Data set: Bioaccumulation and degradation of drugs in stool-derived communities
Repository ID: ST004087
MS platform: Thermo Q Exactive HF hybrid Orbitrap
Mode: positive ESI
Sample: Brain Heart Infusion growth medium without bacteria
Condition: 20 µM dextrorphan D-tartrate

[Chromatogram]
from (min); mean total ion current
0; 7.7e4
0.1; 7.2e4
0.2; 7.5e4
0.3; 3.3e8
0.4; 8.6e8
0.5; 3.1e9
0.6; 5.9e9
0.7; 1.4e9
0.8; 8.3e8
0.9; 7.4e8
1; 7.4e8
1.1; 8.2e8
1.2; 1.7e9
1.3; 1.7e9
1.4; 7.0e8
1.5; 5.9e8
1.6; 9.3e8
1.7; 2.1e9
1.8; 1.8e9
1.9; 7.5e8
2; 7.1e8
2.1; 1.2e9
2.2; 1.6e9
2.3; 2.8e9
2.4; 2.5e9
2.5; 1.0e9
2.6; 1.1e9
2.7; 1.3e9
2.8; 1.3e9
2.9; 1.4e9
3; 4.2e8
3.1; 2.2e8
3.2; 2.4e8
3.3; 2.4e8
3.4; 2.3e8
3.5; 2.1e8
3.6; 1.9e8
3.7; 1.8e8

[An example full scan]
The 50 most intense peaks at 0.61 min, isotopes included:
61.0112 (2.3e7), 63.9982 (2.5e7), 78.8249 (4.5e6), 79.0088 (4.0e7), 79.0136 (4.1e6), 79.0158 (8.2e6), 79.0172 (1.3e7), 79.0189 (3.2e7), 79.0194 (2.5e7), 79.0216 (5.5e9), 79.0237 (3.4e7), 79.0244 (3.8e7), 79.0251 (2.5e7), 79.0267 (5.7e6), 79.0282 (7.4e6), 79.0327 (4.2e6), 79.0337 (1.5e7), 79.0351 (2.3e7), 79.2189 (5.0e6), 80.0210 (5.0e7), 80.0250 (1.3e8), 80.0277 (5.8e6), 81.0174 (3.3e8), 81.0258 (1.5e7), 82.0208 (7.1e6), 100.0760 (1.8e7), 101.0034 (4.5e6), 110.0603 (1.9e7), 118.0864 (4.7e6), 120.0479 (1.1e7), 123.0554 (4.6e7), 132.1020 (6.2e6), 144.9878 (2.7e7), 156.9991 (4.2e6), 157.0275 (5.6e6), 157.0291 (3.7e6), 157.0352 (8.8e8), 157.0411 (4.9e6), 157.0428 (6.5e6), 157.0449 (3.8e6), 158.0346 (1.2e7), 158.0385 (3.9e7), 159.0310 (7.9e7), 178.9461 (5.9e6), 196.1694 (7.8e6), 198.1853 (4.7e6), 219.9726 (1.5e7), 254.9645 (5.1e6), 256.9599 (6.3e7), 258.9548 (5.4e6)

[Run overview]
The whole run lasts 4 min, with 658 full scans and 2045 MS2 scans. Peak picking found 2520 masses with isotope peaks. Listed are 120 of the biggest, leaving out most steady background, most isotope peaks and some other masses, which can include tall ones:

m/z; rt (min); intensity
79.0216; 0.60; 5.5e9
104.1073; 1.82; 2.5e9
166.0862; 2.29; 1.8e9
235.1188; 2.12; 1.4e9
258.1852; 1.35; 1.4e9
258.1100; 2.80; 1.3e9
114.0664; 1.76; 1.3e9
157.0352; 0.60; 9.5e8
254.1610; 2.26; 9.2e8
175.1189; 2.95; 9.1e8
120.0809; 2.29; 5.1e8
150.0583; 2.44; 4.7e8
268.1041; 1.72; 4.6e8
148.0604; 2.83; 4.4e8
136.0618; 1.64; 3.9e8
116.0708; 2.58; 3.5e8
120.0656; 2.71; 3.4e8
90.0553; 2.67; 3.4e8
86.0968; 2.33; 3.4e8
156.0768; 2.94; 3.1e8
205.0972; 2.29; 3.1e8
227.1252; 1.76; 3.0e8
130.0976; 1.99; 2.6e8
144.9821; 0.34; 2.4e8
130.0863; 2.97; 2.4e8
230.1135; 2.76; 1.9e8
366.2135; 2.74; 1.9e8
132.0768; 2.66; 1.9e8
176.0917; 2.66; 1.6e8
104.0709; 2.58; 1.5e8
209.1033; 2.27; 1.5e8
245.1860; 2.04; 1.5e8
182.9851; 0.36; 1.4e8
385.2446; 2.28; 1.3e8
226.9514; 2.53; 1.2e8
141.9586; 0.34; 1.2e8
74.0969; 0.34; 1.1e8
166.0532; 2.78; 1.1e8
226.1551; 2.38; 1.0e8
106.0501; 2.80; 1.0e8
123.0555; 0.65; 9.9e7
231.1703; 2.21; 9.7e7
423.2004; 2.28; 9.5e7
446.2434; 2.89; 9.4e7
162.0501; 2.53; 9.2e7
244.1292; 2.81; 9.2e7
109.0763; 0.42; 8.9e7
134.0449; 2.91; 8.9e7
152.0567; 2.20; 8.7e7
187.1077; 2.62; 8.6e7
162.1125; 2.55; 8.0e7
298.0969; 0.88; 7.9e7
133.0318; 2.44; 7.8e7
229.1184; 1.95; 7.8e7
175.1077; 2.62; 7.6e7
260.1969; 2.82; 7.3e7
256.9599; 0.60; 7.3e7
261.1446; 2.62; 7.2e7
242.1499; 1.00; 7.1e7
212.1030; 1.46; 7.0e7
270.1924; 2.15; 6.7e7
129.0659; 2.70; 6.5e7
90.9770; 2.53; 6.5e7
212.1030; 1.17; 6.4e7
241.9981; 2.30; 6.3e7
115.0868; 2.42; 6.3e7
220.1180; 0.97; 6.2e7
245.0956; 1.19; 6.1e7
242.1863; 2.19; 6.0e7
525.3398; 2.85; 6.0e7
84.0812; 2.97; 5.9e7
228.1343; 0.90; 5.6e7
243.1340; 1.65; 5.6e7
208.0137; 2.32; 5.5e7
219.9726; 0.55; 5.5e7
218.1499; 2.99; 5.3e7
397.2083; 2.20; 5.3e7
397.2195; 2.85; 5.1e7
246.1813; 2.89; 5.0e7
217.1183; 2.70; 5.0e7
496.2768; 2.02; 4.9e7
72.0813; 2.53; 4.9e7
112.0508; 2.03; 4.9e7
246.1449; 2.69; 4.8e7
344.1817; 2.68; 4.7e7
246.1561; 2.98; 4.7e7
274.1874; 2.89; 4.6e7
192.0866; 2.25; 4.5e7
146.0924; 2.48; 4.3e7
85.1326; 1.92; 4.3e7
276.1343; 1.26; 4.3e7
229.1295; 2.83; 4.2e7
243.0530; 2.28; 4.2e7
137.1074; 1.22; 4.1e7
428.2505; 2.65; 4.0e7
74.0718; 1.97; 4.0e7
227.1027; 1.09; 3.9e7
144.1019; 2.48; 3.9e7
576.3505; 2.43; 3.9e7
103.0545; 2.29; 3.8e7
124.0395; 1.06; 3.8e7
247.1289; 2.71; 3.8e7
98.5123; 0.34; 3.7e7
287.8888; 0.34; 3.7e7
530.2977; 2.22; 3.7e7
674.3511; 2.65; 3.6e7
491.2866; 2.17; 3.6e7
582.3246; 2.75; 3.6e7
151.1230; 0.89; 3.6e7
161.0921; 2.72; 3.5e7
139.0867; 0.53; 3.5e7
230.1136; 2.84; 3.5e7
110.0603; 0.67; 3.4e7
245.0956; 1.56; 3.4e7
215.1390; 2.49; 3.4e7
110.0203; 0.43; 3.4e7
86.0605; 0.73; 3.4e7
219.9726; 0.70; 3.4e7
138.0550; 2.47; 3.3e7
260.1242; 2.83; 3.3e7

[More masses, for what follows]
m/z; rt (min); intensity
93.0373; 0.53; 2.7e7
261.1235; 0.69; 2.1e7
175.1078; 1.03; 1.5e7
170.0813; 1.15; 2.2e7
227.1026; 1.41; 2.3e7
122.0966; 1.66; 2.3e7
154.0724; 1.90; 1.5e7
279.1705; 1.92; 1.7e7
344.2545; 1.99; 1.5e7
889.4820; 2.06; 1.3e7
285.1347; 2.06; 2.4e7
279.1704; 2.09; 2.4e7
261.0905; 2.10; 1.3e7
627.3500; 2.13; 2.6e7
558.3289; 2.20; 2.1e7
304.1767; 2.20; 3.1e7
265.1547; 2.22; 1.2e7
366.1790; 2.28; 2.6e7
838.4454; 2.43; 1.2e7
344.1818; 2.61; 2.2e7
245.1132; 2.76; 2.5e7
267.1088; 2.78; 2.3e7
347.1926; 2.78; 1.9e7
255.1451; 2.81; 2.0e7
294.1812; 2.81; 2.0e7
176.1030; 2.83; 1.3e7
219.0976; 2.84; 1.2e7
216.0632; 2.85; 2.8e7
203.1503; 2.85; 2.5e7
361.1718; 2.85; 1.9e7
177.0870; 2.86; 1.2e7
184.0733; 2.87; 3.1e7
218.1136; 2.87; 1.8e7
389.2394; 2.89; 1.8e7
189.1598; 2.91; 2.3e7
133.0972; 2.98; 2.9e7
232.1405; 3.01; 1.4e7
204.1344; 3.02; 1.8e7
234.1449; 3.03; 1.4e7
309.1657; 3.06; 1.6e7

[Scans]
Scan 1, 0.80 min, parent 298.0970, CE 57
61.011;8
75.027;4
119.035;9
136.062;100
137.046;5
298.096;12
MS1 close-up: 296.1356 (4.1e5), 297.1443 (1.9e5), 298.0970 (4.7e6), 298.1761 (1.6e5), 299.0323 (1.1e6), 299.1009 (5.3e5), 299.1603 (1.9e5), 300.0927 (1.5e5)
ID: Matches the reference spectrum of 5'-methylthioadenosine. Formula C11H15N5O3S, ion [M+H]+, structure Nc1ncnc2c1ncn2C1OC(CSC)C(O)C1O.
Fragment ions: 61.011 C2H5S+; 75.027 C3H7S+; 119.035 C5H3N4+; 136.062 C5H6N5+ protonated adenine; 137.046 C5H5N4O+; 298.096 C11H16N5O3S+ (precursor)

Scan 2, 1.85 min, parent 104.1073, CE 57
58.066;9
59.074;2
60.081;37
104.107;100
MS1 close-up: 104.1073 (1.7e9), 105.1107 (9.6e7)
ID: [M]+ of C5H14NO: Choline, C[N+](C)(C)CCO. Likely class: Organonitrogen compounds.
Possible structures for C5H14NO [M]+ (probability): Choline, C[N+](C)(C)CCO (93%); something else (7%)
Fragment ions: 58.066 C3H8N+ dimethyliminium; 60.081 C3H10N+ protonated trimethylamine; 104.107 C5H14NO+ (precursor)

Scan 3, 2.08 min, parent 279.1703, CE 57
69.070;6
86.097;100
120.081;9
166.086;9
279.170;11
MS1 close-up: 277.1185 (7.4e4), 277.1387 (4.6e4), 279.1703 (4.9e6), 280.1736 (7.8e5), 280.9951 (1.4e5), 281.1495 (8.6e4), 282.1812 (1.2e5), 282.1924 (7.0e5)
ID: Tentatively H-Leu-Phe-OH, CC(C)CC(N)C(=O)NC(Cc1ccccc1)C(=O)O or a related isomer (C15H22N2O3, [M+H]+). Likely class: Carboxylic acids and derivatives.
Fragment ions: 69.070 C5H9+; 86.097 C5H12N+; 120.081 C8H10N+; 166.086 C9H12NO2+; 279.170 C15H23N2O3+ (precursor)

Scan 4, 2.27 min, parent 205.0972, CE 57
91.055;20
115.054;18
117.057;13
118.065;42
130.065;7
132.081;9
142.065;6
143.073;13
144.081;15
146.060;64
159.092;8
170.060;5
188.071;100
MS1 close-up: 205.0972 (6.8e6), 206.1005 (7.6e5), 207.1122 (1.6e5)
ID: Tryptophan, C11H12N2O2, [M+H]+, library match (level 2). SMILES NC(Cc1c[nH]c2ccccc12)C(=O)O.
Fragment ions: 91.055 C7H7+; 115.054 C9H7+; 117.057 C8H7N+•; 118.065 C8H8N+ from *c1c[nH]c2ccccc12; 130.065 C9H8N+ indolylmethyl (quinolinium); 132.081 C9H10N+ from *Cc1c[nH]c2ccccc12; 142.065 C10H8N+; 143.073 C10H9N+•; 144.081 C10H10N+; 146.060 C9H8NO+; 159.092 C10H11N2+ tryptophan immonium; 170.060 C11H8NO+; 188.071 C11H10NO2+

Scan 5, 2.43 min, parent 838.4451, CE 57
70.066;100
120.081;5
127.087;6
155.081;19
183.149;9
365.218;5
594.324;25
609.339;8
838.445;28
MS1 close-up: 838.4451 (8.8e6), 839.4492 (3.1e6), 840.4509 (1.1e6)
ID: Tentatively CCC(C)C(NC(=O)C1CCCN1C(=O)CNC(=O)C1CCCN1C(=O)C(Cc1ccccc1)NC(=O)C1CCCN1)C(=O)N1CCCC1C(=O)NC(CC(N)=O)C(=O)O or a related isomer (C41H59N9O10, [M+H]+).
Possible structures for C41H59N9O10 [M+H]+ (probability): CCC(C)C(NC(=O)C1CCCN1C(=O)CNC(=O)C1CCCN1C(=O)C(Cc1ccccc1)NC(=O)C1CCCN1)C(=O)N1CCCC1C(=O)NC(CC(N)=O)C(=O)O (42%); CC(C)CC(NC(=O)C1CCCN1C(=O)CNC(=O)C1CCCN1C(=O)C(Cc1ccccc1)NC(=O)C1CCCN1)C(=O)N1CCCC1C(=O)NC(CC(N)=O)C(=O)O (in silico) (3%); something else (55%)
Fragment ions: 70.066 C4H8N+; 120.081 C8H10N+; 127.087 C6H11N2O+; 155.081 C7H11N2O2+; 183.149 C10H19N2O+; 609.339 C31H49N2O10+; 838.445 C41H60N9O10+ (precursor)

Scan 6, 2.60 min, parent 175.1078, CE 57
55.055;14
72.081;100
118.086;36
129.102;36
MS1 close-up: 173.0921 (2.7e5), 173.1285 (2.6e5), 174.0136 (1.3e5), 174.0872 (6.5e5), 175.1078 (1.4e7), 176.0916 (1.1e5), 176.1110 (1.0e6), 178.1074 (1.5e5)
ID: [M+H]+ of Gly-Val (C7H14N2O3); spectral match. CC(C)C(N=C(O)CN)C(=O)O.
Fragment ions: 55.055 C4H7+; 72.081 C4H10N+ valine immonium; 118.086 C5H12NO2+; 129.102 C6H13N2O+

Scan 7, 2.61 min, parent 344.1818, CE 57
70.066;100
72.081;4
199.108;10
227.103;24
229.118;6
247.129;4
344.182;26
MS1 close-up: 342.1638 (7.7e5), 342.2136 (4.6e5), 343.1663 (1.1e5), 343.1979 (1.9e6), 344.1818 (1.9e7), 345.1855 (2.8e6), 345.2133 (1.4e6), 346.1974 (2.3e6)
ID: Likely Pro-Glu-Val, CC(C)C(NC(=O)C(CCC(=O)O)NC(=O)C1CCCN1)C(=O)O or a close isomer (C15H25N3O6, [M+H]+).
Fragment ions: 70.066 C4H8N+; 72.081 C4H10N+; 199.108 C9H15N2O3+; 227.103 C10H15N2O4+; 229.118 C10H17N2O4+; 247.129 C10H19N2O5+; 344.182 C15H26N3O6+ (precursor)

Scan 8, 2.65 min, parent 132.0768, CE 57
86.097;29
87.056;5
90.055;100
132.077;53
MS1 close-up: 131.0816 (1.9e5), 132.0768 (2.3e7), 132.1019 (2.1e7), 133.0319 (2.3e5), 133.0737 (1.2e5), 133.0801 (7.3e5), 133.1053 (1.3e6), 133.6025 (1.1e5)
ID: [M+H]+ of C4H9N3O2, probably Creatine, CN(CC(=O)O)C(=N)N.
Possible structures for C4H9N3O2 [M+H]+ (probability): Creatine, CN(CC(=O)O)C(=N)N (89%); something else (11%)
Fragment ions: 87.056 C3H7N2O+; 90.055 C3H8NO2+; 132.077 C4H10N3O2+ (precursor)

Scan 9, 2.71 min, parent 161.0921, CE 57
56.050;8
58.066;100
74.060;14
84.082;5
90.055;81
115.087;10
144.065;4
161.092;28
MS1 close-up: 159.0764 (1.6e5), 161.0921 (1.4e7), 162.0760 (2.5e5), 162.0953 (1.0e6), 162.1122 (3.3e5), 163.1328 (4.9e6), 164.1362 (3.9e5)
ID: Likely alanyl-L-alanine, CC(N)C(=O)NC(C)C(=O)O or a close isomer (C6H12N2O3, [M+H]+). Likely class: Carboxylic acids and derivatives.
Fragment ions: 56.050 C3H6N+; 58.066 C3H8N+; 74.060 C3H8NO+; 84.082 C5H10N+; 90.055 C3H8NO2+; 115.087 C5H11N2O+; 144.065 C6H10NO3+; 161.092 C6H13N2O3+ (precursor)

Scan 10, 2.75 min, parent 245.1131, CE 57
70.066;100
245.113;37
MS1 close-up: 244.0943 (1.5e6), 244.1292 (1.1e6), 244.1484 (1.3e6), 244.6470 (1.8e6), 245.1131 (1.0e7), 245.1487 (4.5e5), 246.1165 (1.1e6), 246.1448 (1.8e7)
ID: Likely Prolylglutamic acid, O=C(O)CCC(NC(=O)C1CCCN1)C(=O)O or a close isomer (C10H16N2O5, [M+H]+).
Fragment ions: 70.066 C4H8N+; 245.113 C10H17N2O5+ (precursor)

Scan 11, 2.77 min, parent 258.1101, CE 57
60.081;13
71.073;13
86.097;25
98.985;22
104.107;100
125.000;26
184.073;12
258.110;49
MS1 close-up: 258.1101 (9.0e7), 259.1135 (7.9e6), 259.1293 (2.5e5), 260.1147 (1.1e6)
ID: [M+H]+ of Glycero-3-phosphocholine (C8H20NO6P); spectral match. P(=O)([O-])(OCC[N+](C)(C)C)OCC(O)CO.
Fragment ions: 60.081 C3H10N+; 86.097 C5H12N+; 98.985 H4O4P+; 104.107 C5H14NO+; 125.000 C2H6O4P+; 184.073 C5H15NO4P+; 258.110 C8H21NO6P+ (precursor)

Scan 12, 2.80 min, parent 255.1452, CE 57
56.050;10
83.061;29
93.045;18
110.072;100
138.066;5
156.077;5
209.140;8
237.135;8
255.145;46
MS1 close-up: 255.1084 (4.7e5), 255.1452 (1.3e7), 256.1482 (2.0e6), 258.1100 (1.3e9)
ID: Level 3: C11H18N4O3 | [M+H]+ | histidyl-dl-valine or isomer | CC(C)C(NC(=O)C(N)Cc1c[nH]cn1)C(=O)O.
Fragment ions: 83.061 C4H7N2+; 93.045 C5H5N2+; 110.072 C5H8N3+; 138.066 C6H8N3O+; 156.077 C6H10N3O2+; 209.140 C10H17N4O+; 237.135 C11H17N4O2+; 255.145 C11H19N4O3+ (precursor)

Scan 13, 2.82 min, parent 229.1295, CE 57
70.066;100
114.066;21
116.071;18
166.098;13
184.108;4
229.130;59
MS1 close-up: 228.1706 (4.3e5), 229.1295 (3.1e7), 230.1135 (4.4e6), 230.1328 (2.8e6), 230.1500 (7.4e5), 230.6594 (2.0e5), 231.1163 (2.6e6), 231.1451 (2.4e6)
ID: C9H16N4O3, [M+H]+: N(delta)-(5-Methyl-4-oxo-2-imidazolin-2-yl)ornithine or an isomer (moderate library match). C(=O)(O)C(N)CCCNC1=NC(C)C(=O)N1 Alternative with the same formula: Cc1[nH]c(NCCCC(N)C(=O)O)nc1O. Belongs to Organic acids and derivatives > Carboxylic acids and derivatives.
Fragment ions: 70.066 C4H8N+; 114.066 C4H8N3O+; 116.071 C5H10NO2+; 166.098 C8H12N3O+; 184.108 C8H14N3O2+; 229.130 C9H17N4O3+ (precursor)

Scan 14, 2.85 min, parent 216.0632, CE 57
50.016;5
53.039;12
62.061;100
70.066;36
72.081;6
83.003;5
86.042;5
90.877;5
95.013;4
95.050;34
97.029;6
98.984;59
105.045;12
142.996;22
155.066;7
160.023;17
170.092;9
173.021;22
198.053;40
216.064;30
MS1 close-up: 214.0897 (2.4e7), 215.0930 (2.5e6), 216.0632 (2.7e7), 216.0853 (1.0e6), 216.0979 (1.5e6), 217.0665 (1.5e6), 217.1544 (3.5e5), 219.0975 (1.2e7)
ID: [M+H]+ of C5H14NO6P, probably glycerol-3-phosphoethanolamine, NCCOP(=O)(O)OCC(O)CO.
Possible structures for C5H14NO6P [M+H]+ (probability): glycerol-3-phosphoethanolamine, NCCOP(=O)(O)OCC(O)CO (87%); something else (13%)
Fragment ions: 53.039 C4H5+; 62.061 C2H8NO+; 70.066 C4H8N+; 72.081 C4H10N+; 95.013 C5H3O2+; 97.029 C5H5O2+; 98.984 H4O4P+; 173.021 C3H10O6P+; 198.053 C5H13NO5P+; 216.064 C5H15NO6P+ (precursor)

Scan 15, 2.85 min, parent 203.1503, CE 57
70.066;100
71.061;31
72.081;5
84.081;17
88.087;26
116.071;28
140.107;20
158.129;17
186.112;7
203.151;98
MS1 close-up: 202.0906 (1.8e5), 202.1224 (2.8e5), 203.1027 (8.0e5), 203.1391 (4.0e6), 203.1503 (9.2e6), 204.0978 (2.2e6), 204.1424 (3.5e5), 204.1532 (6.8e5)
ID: Tentatively Symmetric dimethylarginine, CN=C(NC)NCCCC(N)C(=O)O (C8H18N4O2, [M+H]+). Likely class: Carboxylic acids and derivatives.
Possible structures for C8H18N4O2 [M+H]+ (probability): Symmetric dimethylarginine, CN=C(NC)NCCCC(N)C(=O)O (63%); N,N-dimethylarginine, [H]N=C(NCCCC(N)C(=O)O)N(C)C (3%); something else (34%)
Fragment ions: 70.066 C4H8N+; 71.061 C3H7N2+; 72.081 C4H10N+; 84.081 C5H10N+; 88.087 C3H10N3+; 116.071 C5H10NO2+; 158.129 C7H16N3O+; 203.151 C8H19N4O2+ (precursor)

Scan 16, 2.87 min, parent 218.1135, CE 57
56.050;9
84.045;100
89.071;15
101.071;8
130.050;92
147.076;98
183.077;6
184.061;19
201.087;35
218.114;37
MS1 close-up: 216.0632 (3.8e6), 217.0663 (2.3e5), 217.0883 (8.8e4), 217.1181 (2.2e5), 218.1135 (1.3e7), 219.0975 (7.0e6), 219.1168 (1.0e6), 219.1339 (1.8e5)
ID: Tentatively Alanyl-l-glutamine, CC(N)C(=O)NC(CCC(N)=O)C(=O)O or a related isomer (C8H15N3O4, [M+H]+). Likely class: Carboxylic acids and derivatives.
Fragment ions: 56.050 C3H6N+; 84.045 C4H6NO+; 89.071 C3H9N2O+; 101.071 C4H9N2O+; 130.050 C5H8NO3+; 147.076 C5H11N2O3+; 183.077 C8H11N2O3+; 201.087 C8H13N2O4+; 218.114 C8H16N3O4+ (precursor)

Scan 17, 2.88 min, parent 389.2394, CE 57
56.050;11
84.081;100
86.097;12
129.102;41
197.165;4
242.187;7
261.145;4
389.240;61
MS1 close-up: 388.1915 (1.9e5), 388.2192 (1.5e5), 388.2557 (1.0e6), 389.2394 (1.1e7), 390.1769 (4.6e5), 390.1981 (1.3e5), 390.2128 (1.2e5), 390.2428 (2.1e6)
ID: Tentatively Lys-Ile-Glu, CCC(C)C(NC(=O)C(N)CCCCN)C(=O)NC(CCC(=O)O)C(=O)O or a related isomer (C17H32N4O6, [M+H]+). Likely class: Polypeptides.
Possible structures for C17H32N4O6 [M+H]+ (probability): Lys-Ile-Glu, CCC(C)C(NC(=O)C(N)CCCCN)C(=O)NC(CCC(=O)O)C(=O)O (30%); Lys-Leu-Glu, CC(C)CC(NC(=O)C(N)CCCCN)C(=O)NC(CCC(=O)O)C(=O)O (11%); something else (59%)
Fragment ions: 56.050 C3H6N+; 84.081 C5H10N+; 86.097 C5H12N+; 129.102 C6H13N2O+; 197.165 C11H21N2O+; 242.187 C12H24N3O2+; 261.145 C11H21N2O5+; 389.240 C17H33N4O6+ (precursor)

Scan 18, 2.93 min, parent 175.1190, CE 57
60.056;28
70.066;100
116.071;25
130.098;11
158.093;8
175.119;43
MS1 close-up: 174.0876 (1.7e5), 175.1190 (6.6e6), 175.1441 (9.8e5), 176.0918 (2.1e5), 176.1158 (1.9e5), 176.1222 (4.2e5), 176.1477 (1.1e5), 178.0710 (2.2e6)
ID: C6H14N4O2, seen as [M+H]+. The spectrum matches Arginine, C(=O)(O)C(N)CCCNC(=N)N (MSI level 2). Compound class: Organic acids and derivatives / Carboxylic acids and derivatives.
Fragment ions: 70.066 C4H8N+; 116.071 C5H10NO2+ from *CCCC(N)C(=O)O; 130.098 C5H12N3O+; 158.093 C6H12N3O2+; 175.119 C6H15N4O2+ (precursor)

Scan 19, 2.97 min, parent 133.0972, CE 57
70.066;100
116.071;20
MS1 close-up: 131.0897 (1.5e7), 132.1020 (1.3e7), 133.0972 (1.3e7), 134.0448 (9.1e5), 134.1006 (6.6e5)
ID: [M+H]+ of C5H12N2O2, probably Ornithine, NCCCC(N)C(=O)O.
Possible structures for C5H12N2O2 [M+H]+ (probability): Ornithine, NCCCC(N)C(=O)O (83%); something else (17%)
Fragment ions: 70.066 C4H8N+; 116.071 C5H10NO2+

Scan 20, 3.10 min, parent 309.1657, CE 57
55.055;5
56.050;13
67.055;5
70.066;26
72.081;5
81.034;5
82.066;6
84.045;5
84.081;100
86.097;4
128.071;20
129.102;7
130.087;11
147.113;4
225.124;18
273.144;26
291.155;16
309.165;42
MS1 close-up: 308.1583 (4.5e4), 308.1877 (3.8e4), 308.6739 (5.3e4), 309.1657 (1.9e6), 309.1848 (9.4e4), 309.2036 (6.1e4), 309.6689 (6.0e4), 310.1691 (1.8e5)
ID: Tentative: fructosyl-lysine (C12H24N2O7, [M+H]+), NC(CCCCNCC(=O)C(O)C(O)C(O)CO)C(=O)O, or a close isomer. (Organic acids and derivatives > Carboxylic acids and derivatives).
Fragment ions: 55.055 C4H7+; 56.050 C3H6N+; 67.055 C5H7+; 70.066 C4H8N+; 81.034 C5H5O+; 82.066 C5H8N+; 84.081 C5H10N+; 128.071 C6H10NO2+; 130.087 C6H12NO2+; 147.113 C6H15N2O2+; 225.124 C11H17N2O3+; 273.144 C12H21N2O5+; 291.155 C12H23N2O6+; 309.165 C12H25N2O7+ (precursor)

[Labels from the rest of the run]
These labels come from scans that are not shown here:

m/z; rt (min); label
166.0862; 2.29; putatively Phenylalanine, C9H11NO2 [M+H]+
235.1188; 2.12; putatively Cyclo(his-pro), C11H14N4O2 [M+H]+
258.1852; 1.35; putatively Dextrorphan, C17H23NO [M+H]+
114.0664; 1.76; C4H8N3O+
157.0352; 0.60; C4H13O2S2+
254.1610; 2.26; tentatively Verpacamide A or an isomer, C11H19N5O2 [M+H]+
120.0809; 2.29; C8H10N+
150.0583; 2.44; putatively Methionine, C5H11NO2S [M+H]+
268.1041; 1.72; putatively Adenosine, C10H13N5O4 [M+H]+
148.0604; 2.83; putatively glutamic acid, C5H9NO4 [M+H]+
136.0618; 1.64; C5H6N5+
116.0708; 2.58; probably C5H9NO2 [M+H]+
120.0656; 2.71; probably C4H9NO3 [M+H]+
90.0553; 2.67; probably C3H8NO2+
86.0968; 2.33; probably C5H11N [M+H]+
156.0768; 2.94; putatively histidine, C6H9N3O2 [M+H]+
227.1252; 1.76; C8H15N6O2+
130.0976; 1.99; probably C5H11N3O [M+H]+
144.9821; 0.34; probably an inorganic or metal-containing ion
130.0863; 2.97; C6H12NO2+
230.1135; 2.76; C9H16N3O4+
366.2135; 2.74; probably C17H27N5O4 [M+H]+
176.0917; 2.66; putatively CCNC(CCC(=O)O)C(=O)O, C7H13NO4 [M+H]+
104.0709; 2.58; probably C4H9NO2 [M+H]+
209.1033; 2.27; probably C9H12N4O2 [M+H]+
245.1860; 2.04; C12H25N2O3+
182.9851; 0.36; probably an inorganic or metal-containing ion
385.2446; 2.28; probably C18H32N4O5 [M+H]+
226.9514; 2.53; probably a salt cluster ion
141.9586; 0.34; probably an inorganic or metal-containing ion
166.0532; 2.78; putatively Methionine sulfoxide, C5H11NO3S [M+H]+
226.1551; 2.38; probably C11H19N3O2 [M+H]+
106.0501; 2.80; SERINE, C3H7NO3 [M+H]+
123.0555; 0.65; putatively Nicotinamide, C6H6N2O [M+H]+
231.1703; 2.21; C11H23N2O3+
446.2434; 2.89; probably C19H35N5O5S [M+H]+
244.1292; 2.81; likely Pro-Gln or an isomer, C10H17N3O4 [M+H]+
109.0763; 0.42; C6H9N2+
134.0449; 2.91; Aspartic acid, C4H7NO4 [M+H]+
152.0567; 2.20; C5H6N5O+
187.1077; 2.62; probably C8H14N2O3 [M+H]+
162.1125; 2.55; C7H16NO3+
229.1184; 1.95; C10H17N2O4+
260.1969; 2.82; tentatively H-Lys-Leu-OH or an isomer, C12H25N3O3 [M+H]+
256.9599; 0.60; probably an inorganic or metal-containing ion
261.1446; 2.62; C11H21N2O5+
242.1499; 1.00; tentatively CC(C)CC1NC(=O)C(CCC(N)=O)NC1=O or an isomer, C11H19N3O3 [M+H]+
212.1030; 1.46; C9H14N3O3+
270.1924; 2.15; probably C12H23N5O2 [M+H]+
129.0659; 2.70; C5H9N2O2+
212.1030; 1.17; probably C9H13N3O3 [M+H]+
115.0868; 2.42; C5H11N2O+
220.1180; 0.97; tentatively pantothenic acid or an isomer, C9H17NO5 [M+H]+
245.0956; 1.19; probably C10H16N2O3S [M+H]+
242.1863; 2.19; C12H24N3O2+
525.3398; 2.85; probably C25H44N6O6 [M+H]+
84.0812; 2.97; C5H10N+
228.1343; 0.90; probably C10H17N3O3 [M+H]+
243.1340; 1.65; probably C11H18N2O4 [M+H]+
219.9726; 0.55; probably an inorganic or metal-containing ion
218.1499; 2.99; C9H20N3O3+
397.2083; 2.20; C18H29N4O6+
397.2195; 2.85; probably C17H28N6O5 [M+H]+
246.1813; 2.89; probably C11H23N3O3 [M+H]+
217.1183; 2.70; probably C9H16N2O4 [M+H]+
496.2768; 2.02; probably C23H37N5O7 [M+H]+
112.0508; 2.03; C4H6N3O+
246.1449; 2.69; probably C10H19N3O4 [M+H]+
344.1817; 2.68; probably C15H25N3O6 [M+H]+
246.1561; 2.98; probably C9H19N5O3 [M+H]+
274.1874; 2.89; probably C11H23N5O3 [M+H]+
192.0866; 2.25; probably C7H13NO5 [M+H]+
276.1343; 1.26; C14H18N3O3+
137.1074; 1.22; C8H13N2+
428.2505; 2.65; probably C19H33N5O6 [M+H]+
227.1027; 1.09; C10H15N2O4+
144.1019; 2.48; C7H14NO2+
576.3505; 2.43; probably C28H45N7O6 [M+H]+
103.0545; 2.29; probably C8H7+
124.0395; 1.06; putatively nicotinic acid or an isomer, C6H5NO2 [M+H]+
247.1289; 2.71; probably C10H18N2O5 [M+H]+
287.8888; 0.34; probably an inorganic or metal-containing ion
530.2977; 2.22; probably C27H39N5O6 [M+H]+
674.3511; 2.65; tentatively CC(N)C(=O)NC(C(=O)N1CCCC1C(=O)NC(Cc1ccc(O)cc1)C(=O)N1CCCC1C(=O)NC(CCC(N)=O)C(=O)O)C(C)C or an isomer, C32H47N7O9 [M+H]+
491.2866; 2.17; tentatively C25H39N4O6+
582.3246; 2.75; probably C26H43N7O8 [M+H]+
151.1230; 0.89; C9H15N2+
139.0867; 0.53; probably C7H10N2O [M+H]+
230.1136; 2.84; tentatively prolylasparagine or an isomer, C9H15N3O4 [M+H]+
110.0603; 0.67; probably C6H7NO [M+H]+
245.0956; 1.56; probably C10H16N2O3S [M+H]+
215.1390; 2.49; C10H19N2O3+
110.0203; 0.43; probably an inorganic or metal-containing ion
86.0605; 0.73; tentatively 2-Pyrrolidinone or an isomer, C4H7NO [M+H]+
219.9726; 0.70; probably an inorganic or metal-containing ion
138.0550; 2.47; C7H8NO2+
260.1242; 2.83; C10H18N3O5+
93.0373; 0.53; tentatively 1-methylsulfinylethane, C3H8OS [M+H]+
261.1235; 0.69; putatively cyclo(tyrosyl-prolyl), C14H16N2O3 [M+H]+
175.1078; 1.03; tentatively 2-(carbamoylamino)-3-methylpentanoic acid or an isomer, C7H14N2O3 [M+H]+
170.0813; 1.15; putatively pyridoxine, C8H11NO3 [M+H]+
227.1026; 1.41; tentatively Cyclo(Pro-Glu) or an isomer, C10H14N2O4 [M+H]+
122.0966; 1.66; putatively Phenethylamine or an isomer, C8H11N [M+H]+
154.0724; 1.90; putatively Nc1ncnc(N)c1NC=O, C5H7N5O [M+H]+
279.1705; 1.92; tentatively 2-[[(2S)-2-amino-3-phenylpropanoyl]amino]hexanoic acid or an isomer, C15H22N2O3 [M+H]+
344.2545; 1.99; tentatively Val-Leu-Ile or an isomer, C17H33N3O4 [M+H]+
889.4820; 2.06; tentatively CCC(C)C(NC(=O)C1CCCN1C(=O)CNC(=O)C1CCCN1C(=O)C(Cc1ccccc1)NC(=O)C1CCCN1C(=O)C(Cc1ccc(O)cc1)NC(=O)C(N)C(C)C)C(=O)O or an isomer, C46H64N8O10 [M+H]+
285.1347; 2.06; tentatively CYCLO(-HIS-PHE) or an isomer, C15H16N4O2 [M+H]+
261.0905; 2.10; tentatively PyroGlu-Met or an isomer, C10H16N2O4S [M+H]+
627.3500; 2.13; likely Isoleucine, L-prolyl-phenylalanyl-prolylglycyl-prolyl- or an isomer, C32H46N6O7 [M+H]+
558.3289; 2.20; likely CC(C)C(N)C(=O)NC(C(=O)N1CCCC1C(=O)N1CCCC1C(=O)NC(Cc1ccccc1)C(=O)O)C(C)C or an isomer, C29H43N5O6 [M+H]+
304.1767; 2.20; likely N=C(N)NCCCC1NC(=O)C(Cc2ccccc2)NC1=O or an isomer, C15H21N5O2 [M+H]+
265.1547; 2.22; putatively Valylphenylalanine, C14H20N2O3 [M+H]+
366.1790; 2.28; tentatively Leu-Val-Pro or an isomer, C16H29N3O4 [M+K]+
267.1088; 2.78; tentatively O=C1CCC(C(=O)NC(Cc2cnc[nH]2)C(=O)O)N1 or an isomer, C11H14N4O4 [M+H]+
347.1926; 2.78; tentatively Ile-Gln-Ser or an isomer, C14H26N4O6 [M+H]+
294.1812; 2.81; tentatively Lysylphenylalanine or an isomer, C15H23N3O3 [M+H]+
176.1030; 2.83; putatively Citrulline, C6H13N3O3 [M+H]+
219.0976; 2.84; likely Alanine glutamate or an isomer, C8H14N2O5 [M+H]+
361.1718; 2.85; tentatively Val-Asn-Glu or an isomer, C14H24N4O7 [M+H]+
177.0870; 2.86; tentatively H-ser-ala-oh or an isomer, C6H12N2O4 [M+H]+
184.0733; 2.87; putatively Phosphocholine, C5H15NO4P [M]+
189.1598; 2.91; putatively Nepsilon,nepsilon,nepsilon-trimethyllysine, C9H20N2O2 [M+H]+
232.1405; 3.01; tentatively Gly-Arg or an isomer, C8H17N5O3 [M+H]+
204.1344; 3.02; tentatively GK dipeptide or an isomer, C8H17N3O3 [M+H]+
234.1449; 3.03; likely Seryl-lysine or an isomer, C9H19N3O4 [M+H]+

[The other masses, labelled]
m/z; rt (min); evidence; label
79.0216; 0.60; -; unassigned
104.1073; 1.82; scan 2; Choline, C5H14NO [M]+
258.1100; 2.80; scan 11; putatively Glycero-3-phosphocholine, C8H20NO6P [M+H]+
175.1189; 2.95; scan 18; putatively Arginine, C6H14N4O2 [M+H]+
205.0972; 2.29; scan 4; putatively Tryptophan, C11H12N2O2 [M+H]+
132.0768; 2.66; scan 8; likely Creatine, C4H9N3O2 [M+H]+
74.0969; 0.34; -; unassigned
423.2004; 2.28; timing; probably [M+K]+ of the molecule that gives 385.2446 (C18H32N4O5)
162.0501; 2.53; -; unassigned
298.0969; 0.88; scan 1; putatively 5'-methylthioadenosine, C11H15N5O3S [M+H]+
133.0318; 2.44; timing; probably [M+H-NH3]+ of the molecule that gives 150.0583 (putatively Methionine)
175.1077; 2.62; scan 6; putatively Gly-Val, C7H14N2O3 [M+H]+
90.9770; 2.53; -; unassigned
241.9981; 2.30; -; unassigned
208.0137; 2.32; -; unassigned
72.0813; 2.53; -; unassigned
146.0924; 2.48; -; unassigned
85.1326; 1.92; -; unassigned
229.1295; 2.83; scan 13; tentatively N(delta)-(5-Methyl-4-oxo-2-imidazolin-2-yl)ornithine or an isomer, C9H16N4O3 [M+H]+
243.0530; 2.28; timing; probably [M+K]+ of the molecule that gives 205.0972 (putatively Tryptophan)
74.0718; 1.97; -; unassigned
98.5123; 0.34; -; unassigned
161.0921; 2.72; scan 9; likely alanyl-L-alanine or an isomer, C6H12N2O3 [M+H]+
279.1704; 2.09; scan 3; tentatively H-Leu-Phe-OH or an isomer, C15H22N2O3 [M+H]+
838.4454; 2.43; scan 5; tentatively CCC(C)C(NC(=O)C1CCCN1C(=O)CNC(=O)C1CCCN1C(=O)C(Cc1ccccc1)NC(=O)C1CCCN1)C(=O)N1CCCC1C(=O)NC(CC(N)=O)C(=O)O or an isomer, C41H59N9O10 [M+H]+
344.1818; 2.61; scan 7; likely Pro-Glu-Val or an isomer, C15H25N3O6 [M+H]+
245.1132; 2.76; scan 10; likely Prolylglutamic acid or an isomer, C10H16N2O5 [M+H]+
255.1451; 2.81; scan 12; tentatively histidyl-dl-valine or an isomer, C11H18N4O3 [M+H]+
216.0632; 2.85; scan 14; likely glycerol-3-phosphoethanolamine, C5H14NO6P [M+H]+
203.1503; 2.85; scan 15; tentatively Symmetric dimethylarginine, C8H18N4O2 [M+H]+
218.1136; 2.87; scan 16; tentatively Alanyl-l-glutamine or an isomer, C8H15N3O4 [M+H]+
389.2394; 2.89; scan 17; tentatively Lys-Ile-Glu or an isomer, C17H32N4O6 [M+H]+
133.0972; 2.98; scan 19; likely Ornithine, C5H12N2O2 [M+H]+
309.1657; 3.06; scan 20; tentatively fructosyl-lysine or an isomer, C12H24N2O7 [M+H]+

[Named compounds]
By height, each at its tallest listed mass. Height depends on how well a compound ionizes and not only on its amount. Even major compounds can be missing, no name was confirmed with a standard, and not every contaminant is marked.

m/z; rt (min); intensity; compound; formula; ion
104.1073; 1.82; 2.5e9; Choline; C5H14NO; [M]+
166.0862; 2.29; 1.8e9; putatively Phenylalanine; C9H11NO2; [M+H]+
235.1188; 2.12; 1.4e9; putatively Cyclo(his-pro); C11H14N4O2; [M+H]+
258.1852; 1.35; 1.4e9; putatively Dextrorphan; C17H23NO; [M+H]+
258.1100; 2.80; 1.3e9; putatively Glycero-3-phosphocholine; C8H20NO6P; [M+H]+
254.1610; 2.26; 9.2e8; tentatively Verpacamide A or an isomer; C11H19N5O2; [M+H]+
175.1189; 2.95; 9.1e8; putatively Arginine; C6H14N4O2; [M+H]+
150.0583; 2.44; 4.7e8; putatively Methionine; C5H11NO2S; [M+H]+
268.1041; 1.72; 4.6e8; putatively Adenosine; C10H13N5O4; [M+H]+
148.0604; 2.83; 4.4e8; putatively glutamic acid; C5H9NO4; [M+H]+
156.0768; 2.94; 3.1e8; putatively histidine; C6H9N3O2; [M+H]+
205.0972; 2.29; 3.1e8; putatively Tryptophan; C11H12N2O2; [M+H]+
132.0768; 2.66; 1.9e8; likely Creatine; C4H9N3O2; [M+H]+
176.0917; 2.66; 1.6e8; putatively CCNC(CCC(=O)O)C(=O)O; C7H13NO4; [M+H]+
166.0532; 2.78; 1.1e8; putatively Methionine sulfoxide; C5H11NO3S; [M+H]+
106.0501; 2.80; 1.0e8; SERINE; C3H7NO3; [M+H]+
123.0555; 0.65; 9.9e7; putatively Nicotinamide; C6H6N2O; [M+H]+
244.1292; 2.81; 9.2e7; likely Pro-Gln or an isomer; C10H17N3O4; [M+H]+
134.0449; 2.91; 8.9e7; Aspartic acid; C4H7NO4; [M+H]+
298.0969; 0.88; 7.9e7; putatively 5'-methylthioadenosine; C11H15N5O3S; [M+H]+
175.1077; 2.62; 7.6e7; putatively Gly-Val; C7H14N2O3; [M+H]+
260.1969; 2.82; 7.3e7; tentatively H-Lys-Leu-OH or an isomer; C12H25N3O3; [M+H]+
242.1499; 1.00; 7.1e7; tentatively CC(C)CC1NC(=O)C(CCC(N)=O)NC1=O or an isomer; C11H19N3O3; [M+H]+
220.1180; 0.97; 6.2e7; tentatively pantothenic acid or an isomer; C9H17NO5; [M+H]+
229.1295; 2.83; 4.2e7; tentatively N(delta)-(5-Methyl-4-oxo-2-imidazolin-2-yl)ornithine or an isomer; C9H16N4O3; [M+H]+
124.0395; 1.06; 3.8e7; putatively nicotinic acid or an isomer; C6H5NO2; [M+H]+
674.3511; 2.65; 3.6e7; tentatively CC(N)C(=O)NC(C(=O)N1CCCC1C(=O)NC(Cc1ccc(O)cc1)C(=O)N1CCCC1C(=O)NC(CCC(N)=O)C(=O)O)C(C)C or an isomer; C32H47N7O9; [M+H]+
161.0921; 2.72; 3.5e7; likely alanyl-L-alanine or an isomer; C6H12N2O3; [M+H]+
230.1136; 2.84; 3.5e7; tentatively prolylasparagine or an isomer; C9H15N3O4; [M+H]+
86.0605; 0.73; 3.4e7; tentatively 2-Pyrrolidinone or an isomer; C4H7NO; [M+H]+
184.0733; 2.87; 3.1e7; putatively Phosphocholine; C5H15NO4P; [M]+
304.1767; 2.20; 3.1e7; likely N=C(N)NCCCC1NC(=O)C(Cc2ccccc2)NC1=O or an isomer; C15H21N5O2; [M+H]+
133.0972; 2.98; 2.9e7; likely Ornithine; C5H12N2O2; [M+H]+
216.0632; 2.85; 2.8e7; likely glycerol-3-phosphoethanolamine; C5H14NO6P; [M+H]+
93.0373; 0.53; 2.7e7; tentatively 1-methylsulfinylethane; C3H8OS; [M+H]+
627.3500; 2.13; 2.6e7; likely Isoleucine, L-prolyl-phenylalanyl-prolylglycyl-prolyl- or an isomer; C32H46N6O7; [M+H]+
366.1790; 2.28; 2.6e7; tentatively Leu-Val-Pro or an isomer; C16H29N3O4; [M+K]+
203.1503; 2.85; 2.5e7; tentatively Symmetric dimethylarginine; C8H18N4O2; [M+H]+
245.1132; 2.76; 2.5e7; likely Prolylglutamic acid or an isomer; C10H16N2O5; [M+H]+
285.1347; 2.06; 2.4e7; tentatively CYCLO(-HIS-PHE) or an isomer; C15H16N4O2; [M+H]+
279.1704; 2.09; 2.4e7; tentatively H-Leu-Phe-OH or an isomer; C15H22N2O3; [M+H]+
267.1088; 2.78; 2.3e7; tentatively O=C1CCC(C(=O)NC(Cc2cnc[nH]2)C(=O)O)N1 or an isomer; C11H14N4O4; [M+H]+
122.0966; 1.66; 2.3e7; putatively Phenethylamine or an isomer; C8H11N; [M+H]+
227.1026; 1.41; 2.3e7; tentatively Cyclo(Pro-Glu) or an isomer; C10H14N2O4; [M+H]+
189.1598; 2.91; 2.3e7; putatively Nepsilon,nepsilon,nepsilon-trimethyllysine; C9H20N2O2; [M+H]+
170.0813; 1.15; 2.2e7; putatively pyridoxine; C8H11NO3; [M+H]+
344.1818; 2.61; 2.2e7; likely Pro-Glu-Val or an isomer; C15H25N3O6; [M+H]+
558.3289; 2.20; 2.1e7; likely CC(C)C(N)C(=O)NC(C(=O)N1CCCC1C(=O)N1CCCC1C(=O)NC(Cc1ccccc1)C(=O)O)C(C)C or an isomer; C29H43N5O6; [M+H]+
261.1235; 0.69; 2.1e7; putatively cyclo(tyrosyl-prolyl); C14H16N2O3; [M+H]+
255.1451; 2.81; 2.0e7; tentatively histidyl-dl-valine or an isomer; C11H18N4O3; [M+H]+
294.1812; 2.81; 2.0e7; tentatively Lysylphenylalanine or an isomer; C15H23N3O3; [M+H]+
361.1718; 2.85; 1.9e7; tentatively Val-Asn-Glu or an isomer; C14H24N4O7; [M+H]+
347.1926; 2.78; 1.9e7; tentatively Ile-Gln-Ser or an isomer; C14H26N4O6; [M+H]+
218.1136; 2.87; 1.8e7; tentatively Alanyl-l-glutamine or an isomer; C8H15N3O4; [M+H]+
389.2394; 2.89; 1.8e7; tentatively Lys-Ile-Glu or an isomer; C17H32N4O6; [M+H]+
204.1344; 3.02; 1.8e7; tentatively GK dipeptide or an isomer; C8H17N3O3; [M+H]+
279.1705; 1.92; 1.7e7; tentatively 2-[[(2S)-2-amino-3-phenylpropanoyl]amino]hexanoic acid or an isomer; C15H22N2O3; [M+H]+
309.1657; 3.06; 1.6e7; tentatively fructosyl-lysine or an isomer; C12H24N2O7; [M+H]+
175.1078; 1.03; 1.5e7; tentatively 2-(carbamoylamino)-3-methylpentanoic acid or an isomer; C7H14N2O3; [M+H]+
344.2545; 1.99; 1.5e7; tentatively Val-Leu-Ile or an isomer; C17H33N3O4; [M+H]+
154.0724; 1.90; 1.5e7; putatively Nc1ncnc(N)c1NC=O; C5H7N5O; [M+H]+
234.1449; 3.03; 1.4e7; likely Seryl-lysine or an isomer; C9H19N3O4; [M+H]+
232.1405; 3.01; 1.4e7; tentatively Gly-Arg or an isomer; C8H17N5O3; [M+H]+
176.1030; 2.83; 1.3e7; putatively Citrulline; C6H13N3O3; [M+H]+
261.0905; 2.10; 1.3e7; tentatively PyroGlu-Met or an isomer; C10H16N2O4S; [M+H]+
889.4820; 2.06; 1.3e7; tentatively CCC(C)C(NC(=O)C1CCCN1C(=O)CNC(=O)C1CCCN1C(=O)C(Cc1ccccc1)NC(=O)C1CCCN1C(=O)C(Cc1ccc(O)cc1)NC(=O)C(N)C(C)C)C(=O)O or an isomer; C46H64N8O10; [M+H]+
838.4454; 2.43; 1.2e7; tentatively CCC(C)C(NC(=O)C1CCCN1C(=O)CNC(=O)C1CCCN1C(=O)C(Cc1ccccc1)NC(=O)C1CCCN1)C(=O)N1CCCC1C(=O)NC(CC(N)=O)C(=O)O or an isomer; C41H59N9O10; [M+H]+
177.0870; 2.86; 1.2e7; tentatively H-ser-ala-oh or an isomer; C6H12N2O4; [M+H]+
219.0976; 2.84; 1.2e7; likely Alanine glutamate or an isomer; C8H14N2O5; [M+H]+
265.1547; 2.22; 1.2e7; putatively Valylphenylalanine; C14H20N2O3; [M+H]+